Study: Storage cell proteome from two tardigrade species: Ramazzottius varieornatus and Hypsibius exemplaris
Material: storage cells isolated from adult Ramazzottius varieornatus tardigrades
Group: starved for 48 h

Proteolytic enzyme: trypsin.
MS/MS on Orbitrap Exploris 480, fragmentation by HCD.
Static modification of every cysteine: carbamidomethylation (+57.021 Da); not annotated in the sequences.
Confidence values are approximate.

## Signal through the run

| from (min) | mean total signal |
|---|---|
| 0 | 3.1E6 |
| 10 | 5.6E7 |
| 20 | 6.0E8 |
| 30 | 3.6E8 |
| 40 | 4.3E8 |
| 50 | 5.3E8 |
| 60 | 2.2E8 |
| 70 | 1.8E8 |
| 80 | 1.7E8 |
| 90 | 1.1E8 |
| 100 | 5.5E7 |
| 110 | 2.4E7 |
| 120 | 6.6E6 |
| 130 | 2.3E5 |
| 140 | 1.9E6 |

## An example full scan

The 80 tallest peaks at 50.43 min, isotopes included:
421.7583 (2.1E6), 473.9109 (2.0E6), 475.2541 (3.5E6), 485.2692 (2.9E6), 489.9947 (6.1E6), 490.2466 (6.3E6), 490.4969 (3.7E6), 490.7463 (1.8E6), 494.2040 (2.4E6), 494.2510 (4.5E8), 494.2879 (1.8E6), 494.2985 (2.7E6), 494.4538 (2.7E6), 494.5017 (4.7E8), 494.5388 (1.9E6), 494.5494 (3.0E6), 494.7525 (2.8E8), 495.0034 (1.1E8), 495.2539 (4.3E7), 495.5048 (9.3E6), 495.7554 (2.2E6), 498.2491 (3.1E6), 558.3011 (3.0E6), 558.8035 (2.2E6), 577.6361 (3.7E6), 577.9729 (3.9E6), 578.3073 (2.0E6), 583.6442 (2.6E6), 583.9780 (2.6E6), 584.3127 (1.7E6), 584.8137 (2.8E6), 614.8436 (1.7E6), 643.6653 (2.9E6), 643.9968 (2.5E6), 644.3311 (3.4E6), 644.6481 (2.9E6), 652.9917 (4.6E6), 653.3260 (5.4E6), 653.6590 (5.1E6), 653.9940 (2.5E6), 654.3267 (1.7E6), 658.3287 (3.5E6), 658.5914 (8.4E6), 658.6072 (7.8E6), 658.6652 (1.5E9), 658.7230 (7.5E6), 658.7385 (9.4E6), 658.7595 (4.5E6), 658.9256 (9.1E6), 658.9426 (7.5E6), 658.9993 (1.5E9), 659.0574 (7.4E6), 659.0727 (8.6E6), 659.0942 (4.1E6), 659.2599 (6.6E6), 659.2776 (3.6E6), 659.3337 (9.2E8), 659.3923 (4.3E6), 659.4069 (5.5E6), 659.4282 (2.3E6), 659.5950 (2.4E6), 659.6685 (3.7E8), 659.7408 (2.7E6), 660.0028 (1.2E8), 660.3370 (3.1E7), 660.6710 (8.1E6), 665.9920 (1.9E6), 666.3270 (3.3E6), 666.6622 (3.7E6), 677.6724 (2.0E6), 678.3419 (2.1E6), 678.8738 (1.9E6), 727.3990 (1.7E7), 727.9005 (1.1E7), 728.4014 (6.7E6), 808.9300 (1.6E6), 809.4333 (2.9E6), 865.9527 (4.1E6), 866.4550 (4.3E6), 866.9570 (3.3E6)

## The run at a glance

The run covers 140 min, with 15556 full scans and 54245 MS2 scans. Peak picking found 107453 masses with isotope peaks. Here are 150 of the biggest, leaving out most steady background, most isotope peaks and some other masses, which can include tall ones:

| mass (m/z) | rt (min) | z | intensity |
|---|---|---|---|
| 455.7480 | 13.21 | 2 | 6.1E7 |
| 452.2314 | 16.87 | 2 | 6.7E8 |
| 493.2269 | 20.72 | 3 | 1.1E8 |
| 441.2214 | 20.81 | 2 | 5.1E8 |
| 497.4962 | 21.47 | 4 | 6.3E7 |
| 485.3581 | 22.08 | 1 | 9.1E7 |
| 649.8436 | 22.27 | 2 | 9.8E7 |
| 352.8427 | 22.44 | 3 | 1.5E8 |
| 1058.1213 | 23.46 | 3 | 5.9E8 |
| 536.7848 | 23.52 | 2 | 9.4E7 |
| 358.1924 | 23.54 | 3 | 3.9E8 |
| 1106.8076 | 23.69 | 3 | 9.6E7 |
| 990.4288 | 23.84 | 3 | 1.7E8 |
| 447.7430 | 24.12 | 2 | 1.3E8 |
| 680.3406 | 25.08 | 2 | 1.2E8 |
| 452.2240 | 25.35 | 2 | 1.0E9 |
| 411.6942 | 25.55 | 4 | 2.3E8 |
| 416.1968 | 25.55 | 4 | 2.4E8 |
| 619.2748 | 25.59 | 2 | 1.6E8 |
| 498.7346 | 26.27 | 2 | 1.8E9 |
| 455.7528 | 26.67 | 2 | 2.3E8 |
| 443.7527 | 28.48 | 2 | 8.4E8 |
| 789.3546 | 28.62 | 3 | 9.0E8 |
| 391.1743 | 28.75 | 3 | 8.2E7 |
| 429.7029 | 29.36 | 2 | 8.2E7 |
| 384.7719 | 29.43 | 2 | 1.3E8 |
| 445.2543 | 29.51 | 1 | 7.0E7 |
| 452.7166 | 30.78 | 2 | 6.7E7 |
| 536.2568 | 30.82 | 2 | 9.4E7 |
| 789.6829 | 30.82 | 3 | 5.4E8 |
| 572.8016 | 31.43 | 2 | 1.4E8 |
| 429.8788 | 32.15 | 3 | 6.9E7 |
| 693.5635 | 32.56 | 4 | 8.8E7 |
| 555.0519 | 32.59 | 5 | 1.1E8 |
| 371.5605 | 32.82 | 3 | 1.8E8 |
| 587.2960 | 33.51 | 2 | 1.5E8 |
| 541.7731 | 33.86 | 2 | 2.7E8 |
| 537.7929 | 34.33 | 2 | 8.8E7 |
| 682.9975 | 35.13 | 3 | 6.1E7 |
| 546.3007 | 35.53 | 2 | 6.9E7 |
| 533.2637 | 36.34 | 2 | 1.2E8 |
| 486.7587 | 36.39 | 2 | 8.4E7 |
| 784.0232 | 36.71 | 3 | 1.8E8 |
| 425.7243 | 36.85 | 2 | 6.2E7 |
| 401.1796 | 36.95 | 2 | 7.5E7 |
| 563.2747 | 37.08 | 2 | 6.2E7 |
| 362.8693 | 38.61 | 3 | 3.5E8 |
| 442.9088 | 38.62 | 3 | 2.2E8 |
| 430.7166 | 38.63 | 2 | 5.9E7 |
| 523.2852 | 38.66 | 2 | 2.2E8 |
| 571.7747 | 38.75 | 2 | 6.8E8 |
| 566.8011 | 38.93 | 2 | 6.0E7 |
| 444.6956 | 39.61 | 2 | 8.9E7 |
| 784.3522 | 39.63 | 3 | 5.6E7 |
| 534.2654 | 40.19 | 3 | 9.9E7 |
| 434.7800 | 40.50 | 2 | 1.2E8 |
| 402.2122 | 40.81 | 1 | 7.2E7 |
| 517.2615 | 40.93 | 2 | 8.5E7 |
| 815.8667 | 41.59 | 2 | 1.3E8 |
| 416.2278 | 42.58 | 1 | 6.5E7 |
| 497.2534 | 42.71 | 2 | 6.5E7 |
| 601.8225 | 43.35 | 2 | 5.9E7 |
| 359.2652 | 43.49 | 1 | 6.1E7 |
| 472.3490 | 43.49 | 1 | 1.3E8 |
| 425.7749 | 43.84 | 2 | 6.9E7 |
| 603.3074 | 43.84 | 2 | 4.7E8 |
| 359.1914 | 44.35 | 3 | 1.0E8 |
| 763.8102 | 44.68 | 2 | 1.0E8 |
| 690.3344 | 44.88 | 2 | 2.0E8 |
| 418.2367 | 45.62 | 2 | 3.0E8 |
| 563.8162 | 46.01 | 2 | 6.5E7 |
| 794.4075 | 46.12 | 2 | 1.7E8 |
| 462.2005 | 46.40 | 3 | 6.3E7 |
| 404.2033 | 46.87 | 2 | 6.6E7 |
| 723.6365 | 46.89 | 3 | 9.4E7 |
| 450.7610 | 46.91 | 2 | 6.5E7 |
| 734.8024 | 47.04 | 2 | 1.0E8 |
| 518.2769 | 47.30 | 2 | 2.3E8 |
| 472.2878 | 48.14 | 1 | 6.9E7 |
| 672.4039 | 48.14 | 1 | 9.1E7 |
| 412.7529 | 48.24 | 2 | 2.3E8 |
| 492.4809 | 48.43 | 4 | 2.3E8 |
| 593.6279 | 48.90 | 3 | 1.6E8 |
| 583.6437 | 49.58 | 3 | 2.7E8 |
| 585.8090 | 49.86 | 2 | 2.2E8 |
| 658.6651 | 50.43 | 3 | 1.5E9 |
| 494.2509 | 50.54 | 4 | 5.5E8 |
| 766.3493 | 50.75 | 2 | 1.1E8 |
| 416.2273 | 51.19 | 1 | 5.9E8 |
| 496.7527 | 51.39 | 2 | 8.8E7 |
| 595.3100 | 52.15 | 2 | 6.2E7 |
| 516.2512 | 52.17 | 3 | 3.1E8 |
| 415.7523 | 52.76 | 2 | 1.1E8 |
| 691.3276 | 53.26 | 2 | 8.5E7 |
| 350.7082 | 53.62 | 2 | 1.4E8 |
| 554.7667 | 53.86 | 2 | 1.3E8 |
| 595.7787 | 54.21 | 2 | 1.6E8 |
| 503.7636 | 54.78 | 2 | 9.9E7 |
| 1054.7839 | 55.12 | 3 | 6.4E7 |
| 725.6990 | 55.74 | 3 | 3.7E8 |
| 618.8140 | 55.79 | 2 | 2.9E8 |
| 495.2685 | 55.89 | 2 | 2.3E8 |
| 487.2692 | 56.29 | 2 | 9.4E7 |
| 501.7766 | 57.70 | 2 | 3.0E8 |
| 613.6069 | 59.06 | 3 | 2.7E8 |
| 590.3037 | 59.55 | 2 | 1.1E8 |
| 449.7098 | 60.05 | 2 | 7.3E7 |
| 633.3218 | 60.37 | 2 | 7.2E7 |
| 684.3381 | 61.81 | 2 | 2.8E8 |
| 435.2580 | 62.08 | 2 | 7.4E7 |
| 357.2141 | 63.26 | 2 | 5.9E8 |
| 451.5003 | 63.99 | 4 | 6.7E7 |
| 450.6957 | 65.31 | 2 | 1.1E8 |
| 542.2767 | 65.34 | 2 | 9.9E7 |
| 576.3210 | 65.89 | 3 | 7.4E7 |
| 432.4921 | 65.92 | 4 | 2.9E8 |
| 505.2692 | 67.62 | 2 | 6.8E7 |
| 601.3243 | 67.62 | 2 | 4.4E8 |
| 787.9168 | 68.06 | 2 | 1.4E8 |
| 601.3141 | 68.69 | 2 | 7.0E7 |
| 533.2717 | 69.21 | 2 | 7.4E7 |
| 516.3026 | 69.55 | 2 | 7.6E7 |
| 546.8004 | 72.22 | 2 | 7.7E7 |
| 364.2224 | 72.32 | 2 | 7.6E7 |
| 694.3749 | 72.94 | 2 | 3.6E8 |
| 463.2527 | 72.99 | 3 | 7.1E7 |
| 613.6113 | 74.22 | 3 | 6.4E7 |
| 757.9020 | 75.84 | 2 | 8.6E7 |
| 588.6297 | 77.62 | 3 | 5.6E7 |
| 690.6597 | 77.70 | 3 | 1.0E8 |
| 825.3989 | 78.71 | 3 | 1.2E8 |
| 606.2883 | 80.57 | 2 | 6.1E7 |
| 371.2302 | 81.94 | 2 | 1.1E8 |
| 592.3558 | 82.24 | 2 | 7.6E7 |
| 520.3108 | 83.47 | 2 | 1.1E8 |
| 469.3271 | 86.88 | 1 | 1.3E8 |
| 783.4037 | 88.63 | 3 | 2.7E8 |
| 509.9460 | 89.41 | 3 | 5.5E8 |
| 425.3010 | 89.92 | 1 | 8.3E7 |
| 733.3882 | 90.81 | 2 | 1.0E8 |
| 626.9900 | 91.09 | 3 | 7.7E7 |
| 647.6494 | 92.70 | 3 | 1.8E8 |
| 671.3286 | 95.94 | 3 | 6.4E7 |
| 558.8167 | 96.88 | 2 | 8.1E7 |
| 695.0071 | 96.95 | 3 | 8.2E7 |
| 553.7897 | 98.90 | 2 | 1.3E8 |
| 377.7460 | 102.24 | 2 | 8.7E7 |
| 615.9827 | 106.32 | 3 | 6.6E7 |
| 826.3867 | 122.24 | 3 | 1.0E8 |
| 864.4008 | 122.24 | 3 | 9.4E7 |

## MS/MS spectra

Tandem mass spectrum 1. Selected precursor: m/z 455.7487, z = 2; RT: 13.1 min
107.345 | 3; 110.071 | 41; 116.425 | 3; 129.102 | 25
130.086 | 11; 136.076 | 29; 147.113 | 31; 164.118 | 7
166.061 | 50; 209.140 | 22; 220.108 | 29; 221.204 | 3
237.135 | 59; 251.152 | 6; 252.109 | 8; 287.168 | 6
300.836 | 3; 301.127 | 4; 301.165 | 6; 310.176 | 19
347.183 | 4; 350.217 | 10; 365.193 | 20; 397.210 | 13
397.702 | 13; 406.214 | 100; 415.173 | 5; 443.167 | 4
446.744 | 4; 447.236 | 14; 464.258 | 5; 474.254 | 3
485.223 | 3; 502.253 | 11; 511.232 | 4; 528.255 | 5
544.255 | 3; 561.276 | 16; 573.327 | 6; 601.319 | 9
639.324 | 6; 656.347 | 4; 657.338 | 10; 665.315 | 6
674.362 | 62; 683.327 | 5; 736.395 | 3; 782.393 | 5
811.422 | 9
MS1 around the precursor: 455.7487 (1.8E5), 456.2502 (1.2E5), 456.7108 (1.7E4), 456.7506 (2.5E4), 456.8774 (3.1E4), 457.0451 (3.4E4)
Putative peptide: VHLNHYK (0.99)
Annotated peaks: 147.113: y1 +K, 310.176: y2 +Y, 447.236: y3 +H, 561.276: y4 +N, 674.362: y5 +L, 811.422: y6 +H, 406.214: y6++, 237.135: b2 +VH, 350.217: b3 +L, 464.258: b4 +N, 601.319: b5 +H, 301.165: b5++, 129.102: y1-H2O, 130.086: y1-NH3, 544.255: y4-NH3, 657.338: y5-NH3, 397.702: y6-NH3++, 209.140: a2, 573.327: a5, 446.744: p-H2O++, 251.152: HL internal, 252.109: NH internal, 301.127: HY internal, 365.193: HLN internal, 415.173: NHY internal, 502.253: HLNH internal, 528.255: LNHY internal, 110.071: Imm-H, 136.076: Imm-Y

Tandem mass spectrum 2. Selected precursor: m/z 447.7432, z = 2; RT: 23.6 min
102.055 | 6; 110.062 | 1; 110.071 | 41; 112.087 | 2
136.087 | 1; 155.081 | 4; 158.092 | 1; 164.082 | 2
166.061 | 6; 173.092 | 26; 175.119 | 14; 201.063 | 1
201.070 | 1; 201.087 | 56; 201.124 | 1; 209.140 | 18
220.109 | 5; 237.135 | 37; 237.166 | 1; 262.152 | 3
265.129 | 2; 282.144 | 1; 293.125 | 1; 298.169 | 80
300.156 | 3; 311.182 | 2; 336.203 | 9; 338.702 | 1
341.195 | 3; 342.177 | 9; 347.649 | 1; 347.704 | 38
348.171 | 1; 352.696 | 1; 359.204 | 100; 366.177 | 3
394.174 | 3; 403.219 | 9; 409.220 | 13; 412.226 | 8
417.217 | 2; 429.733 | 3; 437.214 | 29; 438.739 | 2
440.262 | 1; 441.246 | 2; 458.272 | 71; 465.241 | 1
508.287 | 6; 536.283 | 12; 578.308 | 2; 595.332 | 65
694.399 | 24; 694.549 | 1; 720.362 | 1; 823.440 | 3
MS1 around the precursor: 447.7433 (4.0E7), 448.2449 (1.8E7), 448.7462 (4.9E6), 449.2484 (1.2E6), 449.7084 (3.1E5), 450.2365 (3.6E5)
Putative peptide: AEVHVPSR (0.99)
Annotated peaks: 175.119: y1 +R, 262.152: y2 +S, 359.204: y3 +P, 458.272: y4 +V, 595.332: y5 +H, 298.169: y5++, 694.399: y6 +V, 347.704: y6++, 823.440: y7 +E, 412.226: y7++, 201.087: b2 +AE, 300.156: b3 +V, 437.214: b4 +H, 536.283: b5 +V, 720.362: b7 +PS, 158.092: y1-NH3, 341.195: y3-H2O, 342.177: y3-NH3, 440.262: y4-H2O, 441.246: y4-NH3, 578.308: y5-NH3, 338.702: y6-H2O++, 403.219: y7-H2O++, 282.144: b3-H2O, 173.092: a2, 409.220: a4, 508.287: a5, 438.739: p-H2O++, 209.140: VH-CO internal, 237.135: VH internal, 336.203: VHV internal, 366.177: EVH internal, 102.055: Imm-E, 110.071: Imm-H, 112.087: Imm-R-NH3

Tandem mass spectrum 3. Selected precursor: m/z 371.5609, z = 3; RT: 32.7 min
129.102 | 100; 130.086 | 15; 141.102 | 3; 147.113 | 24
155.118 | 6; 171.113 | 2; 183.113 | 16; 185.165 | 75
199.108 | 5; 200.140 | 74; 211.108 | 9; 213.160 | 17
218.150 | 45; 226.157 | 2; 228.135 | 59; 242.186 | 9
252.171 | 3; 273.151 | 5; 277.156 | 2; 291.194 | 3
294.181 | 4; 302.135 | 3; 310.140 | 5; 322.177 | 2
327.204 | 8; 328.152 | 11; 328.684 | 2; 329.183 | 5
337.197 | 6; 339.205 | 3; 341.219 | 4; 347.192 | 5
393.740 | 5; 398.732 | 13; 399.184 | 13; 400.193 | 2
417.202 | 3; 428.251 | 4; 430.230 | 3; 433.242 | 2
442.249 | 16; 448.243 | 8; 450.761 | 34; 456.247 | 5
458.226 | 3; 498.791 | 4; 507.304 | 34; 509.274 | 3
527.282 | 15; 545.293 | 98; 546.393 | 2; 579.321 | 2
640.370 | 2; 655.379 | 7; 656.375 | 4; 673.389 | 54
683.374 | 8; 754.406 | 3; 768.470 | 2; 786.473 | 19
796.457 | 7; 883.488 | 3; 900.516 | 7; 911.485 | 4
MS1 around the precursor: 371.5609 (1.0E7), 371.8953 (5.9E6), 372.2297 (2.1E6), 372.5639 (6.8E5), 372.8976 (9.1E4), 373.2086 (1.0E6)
Putative peptide: VLNIKPTEAK (0.99)
Annotated peaks: 147.113: y1 +K, 218.150: y2 +A, 347.192: y3 +E, 448.243: y4 +T, 545.293: y5 +P, 273.151: y5++, 673.389: y6 +K, 337.197: y6++, 786.473: y7 +I, 393.740: y7++, 900.516: y8 +N, 450.761: y8++, 507.304: y9++ +L, 213.160: b2 +VL, 327.204: b3 +N, 129.102: y1-H2O, 130.086: y1-NH3, 200.140: y2-H2O, 329.183: y3-H2O, 430.230: y4-H2O, 527.282: y5-H2O, 655.379: y6-H2O, 328.684: y6-NH3++, 768.470: y7-H2O, 883.488: y8-NH3, 442.249: y8-NH3++, 498.791: y9-NH3++, 185.165: a2, 171.113: PT-CO internal, 199.108: PT internal, 226.157: KP internal, 228.135: LN internal, 242.186: IK internal, 302.135: TEA internal, 310.140: PTE-H2O internal, 328.152: PTE internal, 341.219: LNI internal, 456.247: KPTE internal

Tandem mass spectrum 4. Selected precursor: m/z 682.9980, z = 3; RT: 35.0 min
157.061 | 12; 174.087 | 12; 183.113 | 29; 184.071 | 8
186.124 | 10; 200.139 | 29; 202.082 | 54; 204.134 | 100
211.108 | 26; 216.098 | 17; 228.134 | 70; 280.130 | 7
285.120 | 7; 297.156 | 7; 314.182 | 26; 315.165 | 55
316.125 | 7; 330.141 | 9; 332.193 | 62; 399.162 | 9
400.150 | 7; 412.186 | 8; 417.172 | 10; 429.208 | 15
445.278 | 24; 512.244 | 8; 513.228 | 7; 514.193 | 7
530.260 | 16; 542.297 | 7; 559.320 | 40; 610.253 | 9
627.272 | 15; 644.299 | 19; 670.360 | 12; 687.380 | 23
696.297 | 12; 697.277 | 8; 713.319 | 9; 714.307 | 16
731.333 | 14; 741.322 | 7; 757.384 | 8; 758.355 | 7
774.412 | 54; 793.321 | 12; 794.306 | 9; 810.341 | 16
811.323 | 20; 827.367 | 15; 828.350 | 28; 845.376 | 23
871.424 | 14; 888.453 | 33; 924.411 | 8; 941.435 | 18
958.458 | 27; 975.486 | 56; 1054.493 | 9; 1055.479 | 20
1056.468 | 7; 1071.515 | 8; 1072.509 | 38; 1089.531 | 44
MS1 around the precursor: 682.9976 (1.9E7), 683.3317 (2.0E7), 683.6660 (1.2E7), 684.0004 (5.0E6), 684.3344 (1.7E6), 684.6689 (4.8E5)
Putative peptide: LNSNTNSNLNSNSQNIQGK (0.99)
Annotated peaks: 204.134: y2 +GK, 332.193: y3 +Q, 445.278: y4 +I, 559.320: y5 +N, 687.380: y6 +Q, 774.412: y7 +S, 888.453: y8 +N, 975.486: y9 +S, 1089.531: y10 +N, 228.134: b2 +LN, 315.165: b3 +S, 429.208: b4 +N, 530.260: b5 +T, 644.299: b6 +N, 731.333: b7 +S, 845.376: b8 +N, 958.458: b9 +L, 1072.509: b10 +N, 186.124: y2-H2O, 314.182: y3-H2O, 542.297: y5-NH3, 757.384: y7-NH3, 871.424: y8-NH3, 1071.515: y10-H2O, 211.108: b2-NH3, 297.156: b3-H2O, 412.186: b4-NH3, 512.244: b5-H2O, 513.228: b5-NH3, 627.272: b6-NH3, 713.319: b7-H2O, 714.307: b7-NH3, 827.367: b8-H2O, 828.350: b8-NH3, 941.435: b9-NH3, 1054.493: b10-H2O, 1055.479: b10-NH3, 200.139: a2, 174.087: NS-CO internal, 184.071: NS-H2O internal, 202.082: NS internal, 216.098: NT internal, 316.125: NSN internal, 330.141: NTN internal, 417.172: NSNT internal

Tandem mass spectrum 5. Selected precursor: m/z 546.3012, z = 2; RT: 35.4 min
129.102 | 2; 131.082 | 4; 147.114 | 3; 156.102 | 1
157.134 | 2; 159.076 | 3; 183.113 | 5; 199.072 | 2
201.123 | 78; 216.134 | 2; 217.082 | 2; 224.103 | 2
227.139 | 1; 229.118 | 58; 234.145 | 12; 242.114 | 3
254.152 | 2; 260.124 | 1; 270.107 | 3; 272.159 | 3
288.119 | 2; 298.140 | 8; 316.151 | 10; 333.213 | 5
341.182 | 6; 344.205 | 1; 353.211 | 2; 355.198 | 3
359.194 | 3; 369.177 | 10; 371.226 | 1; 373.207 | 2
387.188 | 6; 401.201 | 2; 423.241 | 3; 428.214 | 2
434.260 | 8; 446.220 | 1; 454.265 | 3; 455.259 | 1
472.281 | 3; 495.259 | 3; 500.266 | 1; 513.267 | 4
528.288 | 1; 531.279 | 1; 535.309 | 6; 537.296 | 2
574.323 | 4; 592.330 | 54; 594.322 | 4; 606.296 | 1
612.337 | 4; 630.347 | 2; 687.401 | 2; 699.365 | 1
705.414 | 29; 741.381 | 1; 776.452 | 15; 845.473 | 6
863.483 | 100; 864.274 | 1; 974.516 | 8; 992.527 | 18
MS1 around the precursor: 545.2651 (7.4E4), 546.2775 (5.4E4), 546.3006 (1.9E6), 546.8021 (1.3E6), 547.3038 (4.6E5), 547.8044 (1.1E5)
Putative peptide: VESAIGTTVSK (0.99)
Annotated peaks: 147.114: y1 +K, 234.145: y2 +S, 333.213: y3 +V, 434.260: y4 +T, 535.309: y5 +T, 592.330: y6 +G, 705.414: y7 +I, 353.211: y7++, 776.452: y8 +A, 863.483: y9 +S, 992.527: y10 +E, 229.118: b2 +VE, 316.151: b3 +S, 387.188: b4 +A, 129.102: y1-H2O, 216.134: y2-H2O, 574.323: y6-H2O, 687.401: y7-H2O, 344.205: y7-H2O++, 845.473: y9-H2O, 423.241: y9-H2O++, 974.516: y10-H2O, 298.140: b3-H2O, 369.177: b4-H2O, 741.381: b8-H2O, 201.123: a2, 359.194: a4, 537.296: p-H2O++, 131.082: SA-CO internal, 159.076: SA internal, 199.072: ES-H2O internal, 217.082: ES internal, 242.114: GTT-H2O internal, 254.152: SAI-H2O internal, 260.124: GTT internal, 270.107: ESA-H2O internal, 272.159: SAI internal, 288.119: ESA internal, 373.207: IGTT internal, 401.201: ESAI internal

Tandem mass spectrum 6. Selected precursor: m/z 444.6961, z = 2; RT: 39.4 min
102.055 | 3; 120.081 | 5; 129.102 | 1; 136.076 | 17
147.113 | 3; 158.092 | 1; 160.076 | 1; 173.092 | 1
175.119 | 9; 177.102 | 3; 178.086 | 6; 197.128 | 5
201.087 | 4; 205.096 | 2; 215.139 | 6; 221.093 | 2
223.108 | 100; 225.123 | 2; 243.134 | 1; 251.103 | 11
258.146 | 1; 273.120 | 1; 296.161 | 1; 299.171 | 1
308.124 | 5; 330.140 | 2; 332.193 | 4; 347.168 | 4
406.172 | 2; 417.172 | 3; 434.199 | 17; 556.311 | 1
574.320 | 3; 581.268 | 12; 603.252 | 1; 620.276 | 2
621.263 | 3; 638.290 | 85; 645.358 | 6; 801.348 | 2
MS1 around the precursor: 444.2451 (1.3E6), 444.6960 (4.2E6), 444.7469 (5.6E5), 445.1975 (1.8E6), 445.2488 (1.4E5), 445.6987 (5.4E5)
Putative peptide: SYGFSGDR (0.99)
Annotated peaks: 175.119: y1 +R, 347.168: y3 +GD, 434.199: y4 +S, 581.268: y5 +F, 638.290: y6 +G, 801.348: y7 +Y, 251.103: b2 +SY, 308.124: b3 +G, 158.092: y1-NH3, 273.120: y2-NH3, 330.140: y3-NH3, 417.172: y4-NH3, 620.276: y6-H2O, 621.263: y6-NH3, 223.108: a2, 177.102: GF-CO internal, 205.096: GF internal, 221.093: YG internal, 120.081: Imm-F, 136.076: Imm-Y

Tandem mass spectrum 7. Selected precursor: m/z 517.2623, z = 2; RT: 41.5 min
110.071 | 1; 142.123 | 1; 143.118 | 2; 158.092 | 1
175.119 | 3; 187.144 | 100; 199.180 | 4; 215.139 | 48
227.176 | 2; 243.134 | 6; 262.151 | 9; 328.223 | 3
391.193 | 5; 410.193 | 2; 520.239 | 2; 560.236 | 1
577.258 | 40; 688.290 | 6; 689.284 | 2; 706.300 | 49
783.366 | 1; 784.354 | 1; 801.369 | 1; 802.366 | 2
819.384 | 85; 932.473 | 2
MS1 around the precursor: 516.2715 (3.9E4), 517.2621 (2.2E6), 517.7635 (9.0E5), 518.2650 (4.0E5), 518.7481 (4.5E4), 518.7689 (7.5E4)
Putative peptide: TLLEGEESR (0.99)
Annotated peaks: 175.119: y1 +R, 262.151: y2 +S, 391.193: y3 +E, 520.239: y4 +E, 577.258: y5 +G, 706.300: y6 +E, 819.384: y7 +L, 410.193: y7++, 932.473: y8 +L, 215.139: b2 +TL, 328.223: b3 +L, 158.092: y1-NH3, 560.236: y5-NH3, 688.290: y6-H2O, 801.369: y7-H2O, 187.144: a2, 199.180: LL-CO internal, 227.176: LL internal, 243.134: LE internal

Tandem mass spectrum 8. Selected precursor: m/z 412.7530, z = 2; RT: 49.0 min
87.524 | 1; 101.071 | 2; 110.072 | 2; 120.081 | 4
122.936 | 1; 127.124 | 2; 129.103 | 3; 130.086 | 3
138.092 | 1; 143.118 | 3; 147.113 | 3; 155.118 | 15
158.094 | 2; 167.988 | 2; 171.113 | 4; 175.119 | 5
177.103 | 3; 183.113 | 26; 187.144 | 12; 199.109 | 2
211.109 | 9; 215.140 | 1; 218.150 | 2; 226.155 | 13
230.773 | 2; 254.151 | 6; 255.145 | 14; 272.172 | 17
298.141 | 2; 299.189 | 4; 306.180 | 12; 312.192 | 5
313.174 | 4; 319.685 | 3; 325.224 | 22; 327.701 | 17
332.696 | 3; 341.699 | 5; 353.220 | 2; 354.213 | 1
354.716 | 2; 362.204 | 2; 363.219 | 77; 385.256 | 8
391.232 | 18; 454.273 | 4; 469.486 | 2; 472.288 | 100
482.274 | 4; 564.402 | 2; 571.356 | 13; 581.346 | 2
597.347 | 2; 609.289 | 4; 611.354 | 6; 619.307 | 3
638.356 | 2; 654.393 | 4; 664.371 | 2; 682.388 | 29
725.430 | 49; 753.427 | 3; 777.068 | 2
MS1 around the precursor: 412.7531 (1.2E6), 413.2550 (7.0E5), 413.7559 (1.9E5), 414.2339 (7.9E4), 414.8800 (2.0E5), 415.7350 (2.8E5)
Putative peptide: VAT(-h2o)VSLPR (0.90)
Annotated peaks: 175.119: y1 +R, 272.172: y2 +P, 385.256: y3 +L, 472.288: y4 +S, 571.356: y5 +V, 654.393: y6 +T(-h2o), 327.701: y6++, 725.430: y7 +A, 363.219: y7++, 171.113: b2 +VA, 254.151: b3 +T(-h2o), 353.220: b4 +V, 158.094: y1-NH3, 255.145: y2-NH3, 454.273: y4-H2O, 354.213: y7-H2O++, 143.118: a2, 226.155: a3, 325.224: a4, 155.118: T(-h2o)V-CO internal, 183.113: T(-h2o)V internal

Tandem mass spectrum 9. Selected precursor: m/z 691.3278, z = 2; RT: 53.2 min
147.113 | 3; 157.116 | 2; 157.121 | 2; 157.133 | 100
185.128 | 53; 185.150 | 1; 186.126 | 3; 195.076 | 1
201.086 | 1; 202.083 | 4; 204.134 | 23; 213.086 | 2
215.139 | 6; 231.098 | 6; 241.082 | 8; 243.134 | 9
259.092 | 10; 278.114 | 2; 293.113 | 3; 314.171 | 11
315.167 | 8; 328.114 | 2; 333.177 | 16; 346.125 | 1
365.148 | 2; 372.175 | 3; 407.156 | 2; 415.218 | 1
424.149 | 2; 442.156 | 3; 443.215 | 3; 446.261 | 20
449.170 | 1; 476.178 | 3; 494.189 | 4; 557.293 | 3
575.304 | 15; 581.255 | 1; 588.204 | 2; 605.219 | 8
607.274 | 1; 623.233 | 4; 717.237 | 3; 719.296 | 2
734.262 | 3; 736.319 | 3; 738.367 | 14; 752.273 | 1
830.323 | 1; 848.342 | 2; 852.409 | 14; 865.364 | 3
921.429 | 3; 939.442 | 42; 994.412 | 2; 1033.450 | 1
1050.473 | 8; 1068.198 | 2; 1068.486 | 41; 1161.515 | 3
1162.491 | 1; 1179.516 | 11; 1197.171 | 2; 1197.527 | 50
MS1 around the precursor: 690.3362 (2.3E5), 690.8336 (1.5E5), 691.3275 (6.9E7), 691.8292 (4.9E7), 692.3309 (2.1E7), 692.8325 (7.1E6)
Putative peptide: ALEESNYELEGK (0.99)
Annotated peaks: 147.113: y1 +K, 204.134: y2 +G, 333.177: y3 +E, 446.261: y4 +L, 575.304: y5 +E, 738.367: y6 +Y, 852.409: y7 +N, 939.442: y8 +S, 1068.486: y9 +E, 1197.527: y10 +E, 185.128: b2 +AL, 314.171: b3 +E, 443.215: b4 +E, 315.167: y3-H2O, 557.293: y5-H2O, 921.429: y8-H2O, 1050.473: y9-H2O, 1179.516: y10-H2O, 157.133: a2, 415.218: a4, 202.083: SN internal, 215.139: LE-CO internal, 231.098: EE-CO internal, 241.082: EE-H2O internal, 243.134: LE internal, 259.092: EE internal, 278.114: NY internal, 293.113: YE internal, 328.114: EES-H2O internal, 346.125: EES internal, 365.148: SNY internal, 372.175: LEE internal, 407.156: NYE internal, 494.189: ESNY internal

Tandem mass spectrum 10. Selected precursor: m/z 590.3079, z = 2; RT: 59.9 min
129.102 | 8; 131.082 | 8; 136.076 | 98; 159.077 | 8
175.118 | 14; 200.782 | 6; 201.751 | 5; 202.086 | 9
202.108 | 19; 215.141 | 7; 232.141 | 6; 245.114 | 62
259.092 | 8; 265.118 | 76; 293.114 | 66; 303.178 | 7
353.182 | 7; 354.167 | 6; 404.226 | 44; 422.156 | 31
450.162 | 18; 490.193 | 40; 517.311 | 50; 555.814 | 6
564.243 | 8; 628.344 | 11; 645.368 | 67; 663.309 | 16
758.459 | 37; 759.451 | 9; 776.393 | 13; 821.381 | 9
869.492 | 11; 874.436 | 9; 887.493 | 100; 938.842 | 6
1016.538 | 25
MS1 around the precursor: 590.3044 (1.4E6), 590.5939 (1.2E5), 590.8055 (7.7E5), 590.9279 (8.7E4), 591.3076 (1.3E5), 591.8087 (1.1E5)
Putative peptide: YEELQITAGR (0.90)
Annotated peaks: 175.118: y1 +R, 232.141: y2 +G, 303.178: y3 +A, 404.226: y4 +T, 517.311: y5 +I, 645.368: y6 +Q, 758.459: y7 +L, 887.493: y8 +E, 1016.538: y9 +E, 293.114: b2 +YE, 422.156: b3 +E, 628.344: y6-NH3, 869.492: y8-H2O, 265.118: a2, 215.141: IT internal, 259.092: EE internal, 136.076: Imm-Y

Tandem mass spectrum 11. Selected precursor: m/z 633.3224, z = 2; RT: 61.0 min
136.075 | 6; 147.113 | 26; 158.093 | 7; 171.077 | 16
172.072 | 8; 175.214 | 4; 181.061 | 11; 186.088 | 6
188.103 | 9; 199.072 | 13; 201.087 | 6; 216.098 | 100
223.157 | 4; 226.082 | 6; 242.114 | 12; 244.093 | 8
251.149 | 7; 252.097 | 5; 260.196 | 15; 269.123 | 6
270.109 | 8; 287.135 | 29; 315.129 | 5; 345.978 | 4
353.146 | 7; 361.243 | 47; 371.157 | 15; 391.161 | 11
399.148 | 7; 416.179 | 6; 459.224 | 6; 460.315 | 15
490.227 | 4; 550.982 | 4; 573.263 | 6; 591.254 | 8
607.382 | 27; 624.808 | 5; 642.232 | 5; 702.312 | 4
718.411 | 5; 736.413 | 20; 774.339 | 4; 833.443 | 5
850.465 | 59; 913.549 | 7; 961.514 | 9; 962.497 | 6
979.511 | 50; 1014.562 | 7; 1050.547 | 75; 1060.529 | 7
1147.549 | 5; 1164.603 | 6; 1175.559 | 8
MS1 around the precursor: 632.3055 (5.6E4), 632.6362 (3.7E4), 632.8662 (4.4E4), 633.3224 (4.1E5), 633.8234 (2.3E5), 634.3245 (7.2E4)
Putative peptide: TNAENEFVTIK (0.99)
Annotated peaks: 147.113: y1 +K, 260.196: y2 +I, 361.243: y3 +T, 460.315: y4 +V, 607.382: y5 +F, 736.413: y6 +E, 850.465: y7 +N, 979.511: y8 +E, 1050.547: y9 +A, 1164.603: y10 +N, 216.098: b2 +TN, 287.135: b3 +A, 416.179: b4 +E, 718.411: y6-H2O, 833.443: y7-NH3, 961.514: y8-H2O, 962.497: y8-NH3, 1147.549: y10-NH3, 199.072: b2-NH3, 269.123: b3-H2O, 270.109: b3-NH3, 399.148: b4-NH3, 642.232: b6-NH3, 188.103: a2, 624.808: p-NH3++, 158.093: NA-CO internal, 186.088: NA internal, 201.087: AE internal, 226.082: EN-H2O internal, 244.093: EN internal, 315.129: NAE internal, 391.161: NEF internal, 490.227: NEFV internal

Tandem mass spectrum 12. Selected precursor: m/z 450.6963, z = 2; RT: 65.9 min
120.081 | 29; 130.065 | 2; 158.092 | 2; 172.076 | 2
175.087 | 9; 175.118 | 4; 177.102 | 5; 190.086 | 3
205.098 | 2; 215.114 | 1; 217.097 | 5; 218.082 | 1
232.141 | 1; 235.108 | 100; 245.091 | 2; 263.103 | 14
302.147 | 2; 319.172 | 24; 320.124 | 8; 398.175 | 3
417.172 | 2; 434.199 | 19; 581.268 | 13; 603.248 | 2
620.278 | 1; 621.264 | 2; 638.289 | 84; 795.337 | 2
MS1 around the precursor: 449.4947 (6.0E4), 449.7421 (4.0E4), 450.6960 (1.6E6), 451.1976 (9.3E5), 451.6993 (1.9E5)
Putative peptide: DFGFDSGR (0.99)
Annotated peaks: 175.118: y1 +R, 232.141: y2 +G, 319.172: y3 +S, 434.199: y4 +D, 581.268: y5 +F, 638.289: y6 +G, 263.103: b2 +DF, 320.124: b3 +G, 158.092: y1-NH3, 215.114: y2-NH3, 302.147: y3-NH3, 417.172: y4-NH3, 620.278: y6-H2O, 621.264: y6-NH3, 245.091: b2-H2O, 235.108: a2, 177.102: FG-CO internal, 205.098: FG internal, 120.081: Imm-F

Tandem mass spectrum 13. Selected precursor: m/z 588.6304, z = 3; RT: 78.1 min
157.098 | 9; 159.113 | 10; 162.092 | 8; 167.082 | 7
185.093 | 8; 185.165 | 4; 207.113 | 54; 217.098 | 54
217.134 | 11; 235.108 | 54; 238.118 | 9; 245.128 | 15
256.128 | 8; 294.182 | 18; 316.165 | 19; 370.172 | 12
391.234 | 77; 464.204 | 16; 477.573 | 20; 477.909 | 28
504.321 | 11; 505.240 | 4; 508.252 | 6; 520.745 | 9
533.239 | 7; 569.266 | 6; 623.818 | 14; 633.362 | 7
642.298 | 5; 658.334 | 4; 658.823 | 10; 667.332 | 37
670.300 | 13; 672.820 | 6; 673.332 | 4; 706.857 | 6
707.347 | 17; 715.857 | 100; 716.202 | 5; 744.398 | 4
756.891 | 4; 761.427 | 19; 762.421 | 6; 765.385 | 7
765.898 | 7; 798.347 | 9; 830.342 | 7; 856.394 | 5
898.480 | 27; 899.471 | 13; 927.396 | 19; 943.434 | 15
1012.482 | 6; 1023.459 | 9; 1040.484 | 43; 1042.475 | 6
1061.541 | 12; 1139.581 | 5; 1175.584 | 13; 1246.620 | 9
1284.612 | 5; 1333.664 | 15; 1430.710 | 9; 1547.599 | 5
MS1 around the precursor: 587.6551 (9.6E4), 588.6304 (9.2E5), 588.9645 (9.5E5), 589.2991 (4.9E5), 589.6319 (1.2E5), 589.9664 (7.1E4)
Putative peptide: FSVPSANYHQELPFK (0.99)
Annotated peaks: 294.182: y2 +FK, 391.234: y3 +P, 504.321: y4 +L, 633.362: y5 +E, 761.427: y6 +Q, 898.480: y7 +H, 1061.541: y8 +Y, 1175.584: y9 +N, 1246.620: y10 +A, 623.818: y10++, 1333.664: y11 +S, 667.332: y11++, 1430.710: y12 +P, 715.857: y12++, 477.573: y12+++, 765.385: y13++ +V, 235.108: b2 +FS, 744.398: y6-NH3, 658.334: y11-H2O++, 658.823: y11-NH3++, 706.857: y12-H2O++, 707.347: y12-NH3++, 217.098: b2-H2O, 316.165: b3-H2O, 207.113: a2, 157.098: PS-CO internal, 167.082: PS-H2O internal, 185.093: PS internal, 217.134: PF-CO internal, 238.118: PSA-H2O internal, 245.128: PF internal, 256.128: PSA internal, 370.172: PSAN internal, 508.252: HQEL internal, 533.239: PSANY internal, 670.300: PSANYH internal, 477.909: y12+++ iso1

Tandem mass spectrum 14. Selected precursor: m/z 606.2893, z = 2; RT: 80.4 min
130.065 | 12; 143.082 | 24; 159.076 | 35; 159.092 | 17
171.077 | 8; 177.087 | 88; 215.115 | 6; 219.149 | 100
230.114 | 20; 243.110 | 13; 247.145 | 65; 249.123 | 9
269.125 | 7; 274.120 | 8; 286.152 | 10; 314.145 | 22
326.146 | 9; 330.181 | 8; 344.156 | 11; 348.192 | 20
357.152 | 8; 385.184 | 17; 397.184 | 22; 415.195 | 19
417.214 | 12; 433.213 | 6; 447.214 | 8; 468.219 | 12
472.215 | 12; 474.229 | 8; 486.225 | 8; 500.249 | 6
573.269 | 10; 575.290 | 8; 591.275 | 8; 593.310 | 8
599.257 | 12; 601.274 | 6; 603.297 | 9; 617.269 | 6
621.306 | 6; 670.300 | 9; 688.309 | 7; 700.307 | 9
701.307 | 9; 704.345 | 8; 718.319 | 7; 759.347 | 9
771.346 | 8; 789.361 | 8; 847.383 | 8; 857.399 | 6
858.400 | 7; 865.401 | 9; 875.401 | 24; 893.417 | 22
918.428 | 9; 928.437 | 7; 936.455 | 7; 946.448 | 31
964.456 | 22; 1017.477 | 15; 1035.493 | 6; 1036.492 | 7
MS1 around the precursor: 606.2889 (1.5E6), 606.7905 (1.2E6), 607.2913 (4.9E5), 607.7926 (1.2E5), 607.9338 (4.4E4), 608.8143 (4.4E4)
Putative peptide: VFTSWTGGGAAAS (0.99)
Annotated peaks: 177.087: y2 +AS, 591.275: y8, 247.145: b2 +VF, 348.192: b3 +T, 621.306: b5 +SW, 893.417: b9, 964.456: b10 +A, 1035.493: b11 +A, 159.076: y2-H2O, 230.114: y3-H2O, 415.195: y6-H2O, 472.215: y7-H2O, 573.269: y8-H2O, 759.347: y9-H2O, 330.181: b3-H2O, 417.214: b4-H2O, 603.297: b5-H2O, 704.345: b6-H2O, 875.401: b9-H2O, 946.448: b10-H2O, 1017.477: b11-H2O, 219.149: a2, 593.310: a5, 936.455: a10, 143.082: AA internal, 243.110: GGGA internal, 249.123: FT internal, 274.120: SW internal, 159.092: Imm-W, 1036.492: b11 iso1

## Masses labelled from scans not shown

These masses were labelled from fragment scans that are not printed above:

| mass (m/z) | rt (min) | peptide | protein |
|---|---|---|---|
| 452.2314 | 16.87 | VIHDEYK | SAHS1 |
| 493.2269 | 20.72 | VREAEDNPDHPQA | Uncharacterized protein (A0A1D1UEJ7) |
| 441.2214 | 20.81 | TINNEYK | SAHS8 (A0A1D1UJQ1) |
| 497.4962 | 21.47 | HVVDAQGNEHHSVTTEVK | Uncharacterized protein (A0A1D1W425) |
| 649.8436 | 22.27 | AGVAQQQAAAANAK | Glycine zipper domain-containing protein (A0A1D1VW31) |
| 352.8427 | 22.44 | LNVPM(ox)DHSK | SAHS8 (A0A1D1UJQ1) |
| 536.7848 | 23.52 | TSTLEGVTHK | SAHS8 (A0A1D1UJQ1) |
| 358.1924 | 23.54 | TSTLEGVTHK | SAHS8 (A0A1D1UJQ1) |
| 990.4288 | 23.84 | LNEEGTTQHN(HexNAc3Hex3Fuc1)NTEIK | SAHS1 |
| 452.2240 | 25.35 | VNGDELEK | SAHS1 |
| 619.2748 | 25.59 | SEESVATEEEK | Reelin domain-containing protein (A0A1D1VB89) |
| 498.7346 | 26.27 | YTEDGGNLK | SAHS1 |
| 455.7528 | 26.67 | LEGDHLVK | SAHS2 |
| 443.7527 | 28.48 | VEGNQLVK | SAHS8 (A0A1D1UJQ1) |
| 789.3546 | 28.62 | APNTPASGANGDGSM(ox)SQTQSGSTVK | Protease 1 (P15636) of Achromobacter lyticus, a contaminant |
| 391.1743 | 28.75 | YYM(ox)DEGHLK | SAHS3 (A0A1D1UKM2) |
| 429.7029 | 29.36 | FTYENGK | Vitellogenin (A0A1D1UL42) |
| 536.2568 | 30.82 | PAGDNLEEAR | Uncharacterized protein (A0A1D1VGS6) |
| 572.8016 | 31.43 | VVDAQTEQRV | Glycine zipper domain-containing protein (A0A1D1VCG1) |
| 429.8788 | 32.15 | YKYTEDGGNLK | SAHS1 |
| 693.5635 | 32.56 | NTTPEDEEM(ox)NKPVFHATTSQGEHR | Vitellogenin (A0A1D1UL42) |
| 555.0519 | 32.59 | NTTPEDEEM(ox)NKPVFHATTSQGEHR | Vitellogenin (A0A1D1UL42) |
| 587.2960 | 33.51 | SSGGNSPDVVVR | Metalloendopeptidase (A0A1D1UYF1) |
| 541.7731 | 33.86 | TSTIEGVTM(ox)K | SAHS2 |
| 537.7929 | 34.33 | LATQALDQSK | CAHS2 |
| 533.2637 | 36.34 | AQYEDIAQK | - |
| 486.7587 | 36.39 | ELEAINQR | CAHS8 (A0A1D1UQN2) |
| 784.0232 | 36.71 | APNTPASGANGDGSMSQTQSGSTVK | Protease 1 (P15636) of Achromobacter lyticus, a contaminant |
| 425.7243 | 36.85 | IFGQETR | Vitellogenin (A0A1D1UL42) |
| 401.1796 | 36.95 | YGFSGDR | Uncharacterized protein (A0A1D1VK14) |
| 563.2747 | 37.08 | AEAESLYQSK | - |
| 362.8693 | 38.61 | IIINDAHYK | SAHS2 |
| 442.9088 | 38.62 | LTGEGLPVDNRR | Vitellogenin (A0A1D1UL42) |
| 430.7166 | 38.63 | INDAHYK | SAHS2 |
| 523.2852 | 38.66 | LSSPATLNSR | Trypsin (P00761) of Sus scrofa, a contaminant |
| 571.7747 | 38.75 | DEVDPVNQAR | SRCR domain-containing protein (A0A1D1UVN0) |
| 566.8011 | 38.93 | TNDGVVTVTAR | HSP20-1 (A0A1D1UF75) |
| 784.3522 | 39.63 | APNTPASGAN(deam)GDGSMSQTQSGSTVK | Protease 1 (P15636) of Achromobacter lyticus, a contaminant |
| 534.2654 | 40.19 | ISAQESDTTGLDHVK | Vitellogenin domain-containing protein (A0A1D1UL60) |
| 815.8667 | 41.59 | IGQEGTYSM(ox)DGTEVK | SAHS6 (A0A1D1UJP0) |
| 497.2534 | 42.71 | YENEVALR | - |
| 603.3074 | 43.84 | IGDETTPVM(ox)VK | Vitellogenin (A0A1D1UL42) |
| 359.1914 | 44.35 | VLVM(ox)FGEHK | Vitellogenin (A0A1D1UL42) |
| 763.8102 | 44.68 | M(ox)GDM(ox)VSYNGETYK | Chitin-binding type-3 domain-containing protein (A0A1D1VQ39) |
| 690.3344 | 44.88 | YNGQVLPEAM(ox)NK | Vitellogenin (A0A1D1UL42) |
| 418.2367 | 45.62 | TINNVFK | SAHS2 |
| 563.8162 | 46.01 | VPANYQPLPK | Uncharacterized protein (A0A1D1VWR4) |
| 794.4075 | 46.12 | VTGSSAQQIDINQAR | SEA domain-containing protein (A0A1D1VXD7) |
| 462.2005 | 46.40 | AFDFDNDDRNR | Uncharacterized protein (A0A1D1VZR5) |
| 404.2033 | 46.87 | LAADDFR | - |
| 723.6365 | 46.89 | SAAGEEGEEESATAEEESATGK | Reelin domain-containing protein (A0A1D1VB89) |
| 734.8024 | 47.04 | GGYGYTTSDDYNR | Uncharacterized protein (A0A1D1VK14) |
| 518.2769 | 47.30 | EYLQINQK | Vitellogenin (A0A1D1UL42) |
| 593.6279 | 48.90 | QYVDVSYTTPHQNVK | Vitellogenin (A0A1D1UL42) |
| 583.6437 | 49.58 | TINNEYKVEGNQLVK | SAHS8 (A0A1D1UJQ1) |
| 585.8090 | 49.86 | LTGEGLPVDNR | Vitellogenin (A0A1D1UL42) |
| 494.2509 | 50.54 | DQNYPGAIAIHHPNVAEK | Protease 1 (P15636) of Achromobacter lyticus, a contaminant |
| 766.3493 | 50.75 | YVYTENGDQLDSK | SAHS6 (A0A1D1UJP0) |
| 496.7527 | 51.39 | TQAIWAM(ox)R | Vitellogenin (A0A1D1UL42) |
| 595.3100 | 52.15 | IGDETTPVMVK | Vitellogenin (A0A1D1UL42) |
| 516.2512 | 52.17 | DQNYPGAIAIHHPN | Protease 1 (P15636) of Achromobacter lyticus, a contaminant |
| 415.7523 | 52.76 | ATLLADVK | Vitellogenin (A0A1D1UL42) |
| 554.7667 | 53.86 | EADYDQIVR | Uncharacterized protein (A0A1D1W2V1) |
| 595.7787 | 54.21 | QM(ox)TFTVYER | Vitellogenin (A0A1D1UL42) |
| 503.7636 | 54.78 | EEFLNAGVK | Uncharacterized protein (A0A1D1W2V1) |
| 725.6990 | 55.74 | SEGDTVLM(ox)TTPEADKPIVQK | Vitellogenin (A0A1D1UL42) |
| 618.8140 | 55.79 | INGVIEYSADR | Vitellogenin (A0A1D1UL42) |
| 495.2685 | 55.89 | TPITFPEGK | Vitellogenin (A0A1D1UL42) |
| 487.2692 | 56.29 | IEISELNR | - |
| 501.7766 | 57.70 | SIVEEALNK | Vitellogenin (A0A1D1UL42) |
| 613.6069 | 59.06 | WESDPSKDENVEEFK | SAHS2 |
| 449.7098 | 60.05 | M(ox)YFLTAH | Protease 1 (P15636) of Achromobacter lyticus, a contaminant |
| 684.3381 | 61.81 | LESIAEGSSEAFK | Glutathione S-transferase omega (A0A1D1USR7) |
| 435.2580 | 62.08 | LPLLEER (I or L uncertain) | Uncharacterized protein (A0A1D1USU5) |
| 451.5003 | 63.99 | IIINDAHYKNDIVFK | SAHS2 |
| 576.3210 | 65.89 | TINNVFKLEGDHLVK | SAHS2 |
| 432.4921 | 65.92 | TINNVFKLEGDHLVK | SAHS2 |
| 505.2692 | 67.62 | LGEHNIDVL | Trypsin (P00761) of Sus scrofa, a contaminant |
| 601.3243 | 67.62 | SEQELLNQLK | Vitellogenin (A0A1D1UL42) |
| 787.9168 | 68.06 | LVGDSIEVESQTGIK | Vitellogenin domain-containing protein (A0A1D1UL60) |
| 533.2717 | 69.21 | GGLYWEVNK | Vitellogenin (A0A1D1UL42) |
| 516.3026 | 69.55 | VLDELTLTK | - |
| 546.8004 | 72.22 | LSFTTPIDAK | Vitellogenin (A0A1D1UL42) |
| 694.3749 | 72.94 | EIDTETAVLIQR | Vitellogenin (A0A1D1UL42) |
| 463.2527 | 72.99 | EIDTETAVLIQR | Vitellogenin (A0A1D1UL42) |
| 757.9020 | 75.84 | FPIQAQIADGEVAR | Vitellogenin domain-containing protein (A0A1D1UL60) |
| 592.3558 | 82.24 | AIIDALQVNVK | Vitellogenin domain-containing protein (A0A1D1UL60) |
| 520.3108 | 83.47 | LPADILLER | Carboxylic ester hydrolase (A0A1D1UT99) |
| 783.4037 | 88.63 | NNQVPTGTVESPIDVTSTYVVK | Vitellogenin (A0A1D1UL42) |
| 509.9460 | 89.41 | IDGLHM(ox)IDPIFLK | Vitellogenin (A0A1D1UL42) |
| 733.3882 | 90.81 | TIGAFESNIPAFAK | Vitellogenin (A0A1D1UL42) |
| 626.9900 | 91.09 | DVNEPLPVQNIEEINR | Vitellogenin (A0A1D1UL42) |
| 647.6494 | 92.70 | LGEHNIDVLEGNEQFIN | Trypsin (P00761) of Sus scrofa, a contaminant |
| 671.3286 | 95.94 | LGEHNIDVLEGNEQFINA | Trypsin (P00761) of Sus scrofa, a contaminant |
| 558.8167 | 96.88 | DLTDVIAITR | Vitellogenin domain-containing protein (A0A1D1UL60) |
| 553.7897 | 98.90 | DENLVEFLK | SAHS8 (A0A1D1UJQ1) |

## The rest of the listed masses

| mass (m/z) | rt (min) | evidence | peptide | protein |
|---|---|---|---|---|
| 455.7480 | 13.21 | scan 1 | VHLNHYK | SAHS8 (A0A1D1UJQ1) |
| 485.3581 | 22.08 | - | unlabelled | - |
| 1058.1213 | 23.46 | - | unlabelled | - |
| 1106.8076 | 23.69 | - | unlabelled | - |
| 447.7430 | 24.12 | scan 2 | AEVHVPSR | SAHS1 |
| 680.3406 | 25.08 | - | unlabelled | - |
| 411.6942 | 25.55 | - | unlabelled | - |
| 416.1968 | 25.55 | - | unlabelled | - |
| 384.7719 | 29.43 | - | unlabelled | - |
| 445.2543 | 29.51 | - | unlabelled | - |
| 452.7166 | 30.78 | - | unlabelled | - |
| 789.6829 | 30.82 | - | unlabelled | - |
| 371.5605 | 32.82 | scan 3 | VLNIKPTEAK | Vitellogenin (A0A1D1UL42) |
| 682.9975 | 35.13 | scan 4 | LNSNTNSNLNSNSQNIQGK | SEA domain-containing protein (A0A1D1VXD7) |
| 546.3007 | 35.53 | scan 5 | VESAIGTTVSK | CAHS3 |
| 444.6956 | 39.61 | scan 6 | SYGFSGDR | a variant or close relative of Uncharacterized protein (A0A1D1VK14) |
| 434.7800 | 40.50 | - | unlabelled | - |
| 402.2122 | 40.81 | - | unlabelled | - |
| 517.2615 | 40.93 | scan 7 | TLLEGEESR | - |
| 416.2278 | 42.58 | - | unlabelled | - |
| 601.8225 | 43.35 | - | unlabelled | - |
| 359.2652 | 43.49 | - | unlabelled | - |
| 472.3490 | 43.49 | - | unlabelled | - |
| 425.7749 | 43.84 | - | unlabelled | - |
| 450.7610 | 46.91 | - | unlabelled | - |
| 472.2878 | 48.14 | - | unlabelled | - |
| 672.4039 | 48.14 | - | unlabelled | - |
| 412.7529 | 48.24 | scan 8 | VAT(-h2o)VSLPR | Trypsin (P00761) of Sus scrofa, a contaminant |
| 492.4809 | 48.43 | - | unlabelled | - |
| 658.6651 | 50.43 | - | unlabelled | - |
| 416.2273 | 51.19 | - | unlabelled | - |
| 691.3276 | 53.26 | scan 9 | ALEESNYELEGK | - |
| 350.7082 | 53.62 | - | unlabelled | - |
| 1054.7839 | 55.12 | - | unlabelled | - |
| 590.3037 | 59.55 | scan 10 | YEELQITAGR | - |
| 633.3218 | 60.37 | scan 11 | TNAENEFVTIK | - |
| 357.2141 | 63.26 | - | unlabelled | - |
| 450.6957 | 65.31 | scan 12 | DFGFDSGR | Metalloendopeptidase (A0A1D1UYF1) |
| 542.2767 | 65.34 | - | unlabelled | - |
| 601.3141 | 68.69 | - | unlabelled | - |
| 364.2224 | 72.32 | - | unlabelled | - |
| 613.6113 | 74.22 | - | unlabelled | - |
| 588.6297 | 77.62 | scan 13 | FSVPSANYHQELPFK | SAHS3 (A0A1D1UKM2) |
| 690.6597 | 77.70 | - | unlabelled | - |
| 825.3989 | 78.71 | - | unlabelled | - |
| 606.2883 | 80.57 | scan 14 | VFTSWTGGGAAAS | Protease 1 (P15636) of Achromobacter lyticus, a contaminant |
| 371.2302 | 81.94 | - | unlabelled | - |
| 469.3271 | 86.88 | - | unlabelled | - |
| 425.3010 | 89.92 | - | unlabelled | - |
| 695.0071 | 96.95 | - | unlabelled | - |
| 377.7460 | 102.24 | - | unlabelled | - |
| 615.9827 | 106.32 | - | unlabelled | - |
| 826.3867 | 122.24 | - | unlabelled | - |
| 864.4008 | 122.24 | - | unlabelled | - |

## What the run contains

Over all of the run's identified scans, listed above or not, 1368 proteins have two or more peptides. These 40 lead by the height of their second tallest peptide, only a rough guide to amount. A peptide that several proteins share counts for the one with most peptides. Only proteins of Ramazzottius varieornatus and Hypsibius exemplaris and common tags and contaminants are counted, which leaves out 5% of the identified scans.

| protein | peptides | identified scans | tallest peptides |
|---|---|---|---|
| Secretory-abundant heat soluble protein 1 (SAHS1, J7MFT5) | 42 | 162 | 1.8E9 1.0E9 6.7E8 |
| Protease 1 (P15636, Achromobacter lyticus), a common contaminant | 71 | 311 | 9.0E8 5.5E8 3.1E8 |
| SAHS8 (RvY_02430-1, A0A1D1UJQ1) | 54 | 124 | 8.4E8 5.1E8 3.9E8 |
| Vitellogenin (RvY_01073-1, A0A1D1UL42) | 283 | 753 | 5.5E8 4.7E8 4.4E8 |
| Secretory-abundant heat soluble protein 2 (SAHS2, J7MAN2) | 52 | 183 | 3.5E8 3.0E8 2.9E8 |
| Trypsin (P00761, Sus scrofa), a common contaminant | 18 | 125 | 1.9E9 2.2E8 1.8E8 |
| Metalloendopeptidase (RvY_04440-1, A0A1D1UYF1) | 30 | 53 | 1.5E8 1.1E8 9.9E6 |
| SAHS6 (RvY_02421-1, A0A1D1UJP0) | 17 | 32 | 1.3E8 1.1E8 3.8E7 |
| Vitellogenin domain-containing protein (RvY_01091-1, A0A1D1UL60) | 261 | 384 | 1.4E8 9.9E7 8.6E7 |
| Uncharacterized protein (RvY_17634-1, A0A1D1W2V1) | 18 | 31 | 1.3E8 9.9E7 3.0E7 |
| Reelin domain-containing protein (RvY_09979, A0A1D1VB89) | 35 | 50 | 1.6E8 9.4E7 5.0E7 |
| Uncharacterized protein (RvY_12594-1, A0A1D1VK14) | 27 | 36 | 1.0E8 8.9E7 7.5E7 |
| CAHS8 (RvY_03957-1, A0A1D1UQN2) | 43 | 78 | 1.4E8 8.4E7 4.6E7 |
| SEA domain-containing protein (RvY_16129-2, A0A1D1VXD7) | 38 | 65 | 1.7E8 6.1E7 4.5E7 |
| Uncharacterized protein (RvY_00942-1, A0A1D1UEJ7) | 62 | 100 | 1.1E8 5.6E7 4.4E7 |
| Glycine zipper domain-containing protein (RvY_13337-1, A0A1D1VW31) | 48 | 74 | 9.8E7 5.6E7 2.1E7 |
| SAHS3 (RvY_01561-1, A0A1D1UKM2) | 9 | 11 | 8.2E7 5.6E7 2.3E6 |
| Cytosolic-abundant heat soluble protein 2 (CAHS2, J7MDG6) | 20 | 42 | 8.8E7 5.5E7 4.5E7 |
| Uncharacterized protein (RvY_17964-1, A0A1D1W425) | 14 | 19 | 6.3E7 5.0E7 2.3E7 |
| Carboxylic ester hydrolase (RvY_03940-1, A0A1D1UT99) | 17 | 27 | 1.1E8 4.7E7 2.1E7 |
| Cytosolic-abundant heat soluble protein 3 (CAHS3, J7M3T1) | 41 | 66 | 6.9E7 4.2E7 3.5E7 |
| Glycine zipper domain-containing protein (RvY_10343-1, A0A1D1VCG1) | 24 | 36 | 1.4E8 4.2E7 4.1E7 |
| Uncharacterized protein (RvY_12593-1, A0A1D1VM12) | 14 | 23 | 4.9E7 4.1E7 2.7E7 |
| Vitellogenin (RvY_01318-1, A0A1D1UN12) | 108 | 178 | 5.4E7 3.7E7 3.7E7 |
| Uncharacterized protein (RvY_17139-4, A0A1D1W1J5) | 18 | 25 | 3.5E7 3.0E7 2.0E7 |
| CAHS12 (RvY_13011-1, A0A1D1VNN8) | 28 | 40 | 3.7E7 2.9E7 1.5E7 |
| CAHS16 (RvY_18645-1, A0A1D1W6J1) | 20 | 33 | 3.0E7 2.9E7 2.3E7 |
| HSP20-1 (RvY_01018-1, A0A1D1UF75) | 24 | 36 | 6.0E7 2.8E7 2.6E7 |
| Uncharacterized protein (RvY_04649, A0A1D1UZ04) | 48 | 66 | 2.6E7 2.5E7 2.5E7 |
| Cystatin domain-containing protein (RvY_11235-1, A0A1D1VFF2) | 10 | 16 | 2.9E7 2.3E7 9.3E6 |
| Peptidyl-prolyl cis-trans isomerase (RvY_17896-1, A0A1D1W9H5) | 9 | 19 | 2.6E7 2.2E7 1.6E7 |
| TEP1-F (RvY_13322, A0A1D1VMF5) | 64 | 92 | 2.1E7 1.9E7 1.7E7 |
| Uncharacterized protein (RvY_08932-1, A0A1D1VGS6) | 10 | 13 | 9.4E7 1.9E7 1.5E7 |
| Fructose-bisphosphate aldolase (RvY_13880, A0A1D1VR71) | 26 | 30 | 2.3E7 1.8E7 1.5E7 |
| Uncharacterized protein (RvY_14284-1, A0A1D1VQT6) | 8 | 12 | 3.5E7 1.7E7 6.4E6 |
| Uncharacterized protein (RvY_04858-1, A0A1D1UT19) | 27 | 47 | 2.9E7 1.6E7 1.4E7 |
| arginine kinase (RvY_03866-1, A0A1D1UWK8) | 23 | 34 | 1.7E7 1.5E7 1.1E7 |
| Enolase (RvY_19000-1, A0A1D1WAD3) | 21 | 33 | 2.5E7 1.5E7 9.6E6 |
| Actin (RvY_14968-1, A0A1D1VT58) | 17 | 22 | 2.4E7 1.5E7 1.5E7 |
| LEA5 (RvY_18026-1, A0A1D1W653) | 52 | 64 | 1.4E7 1.4E7 1.2E7 |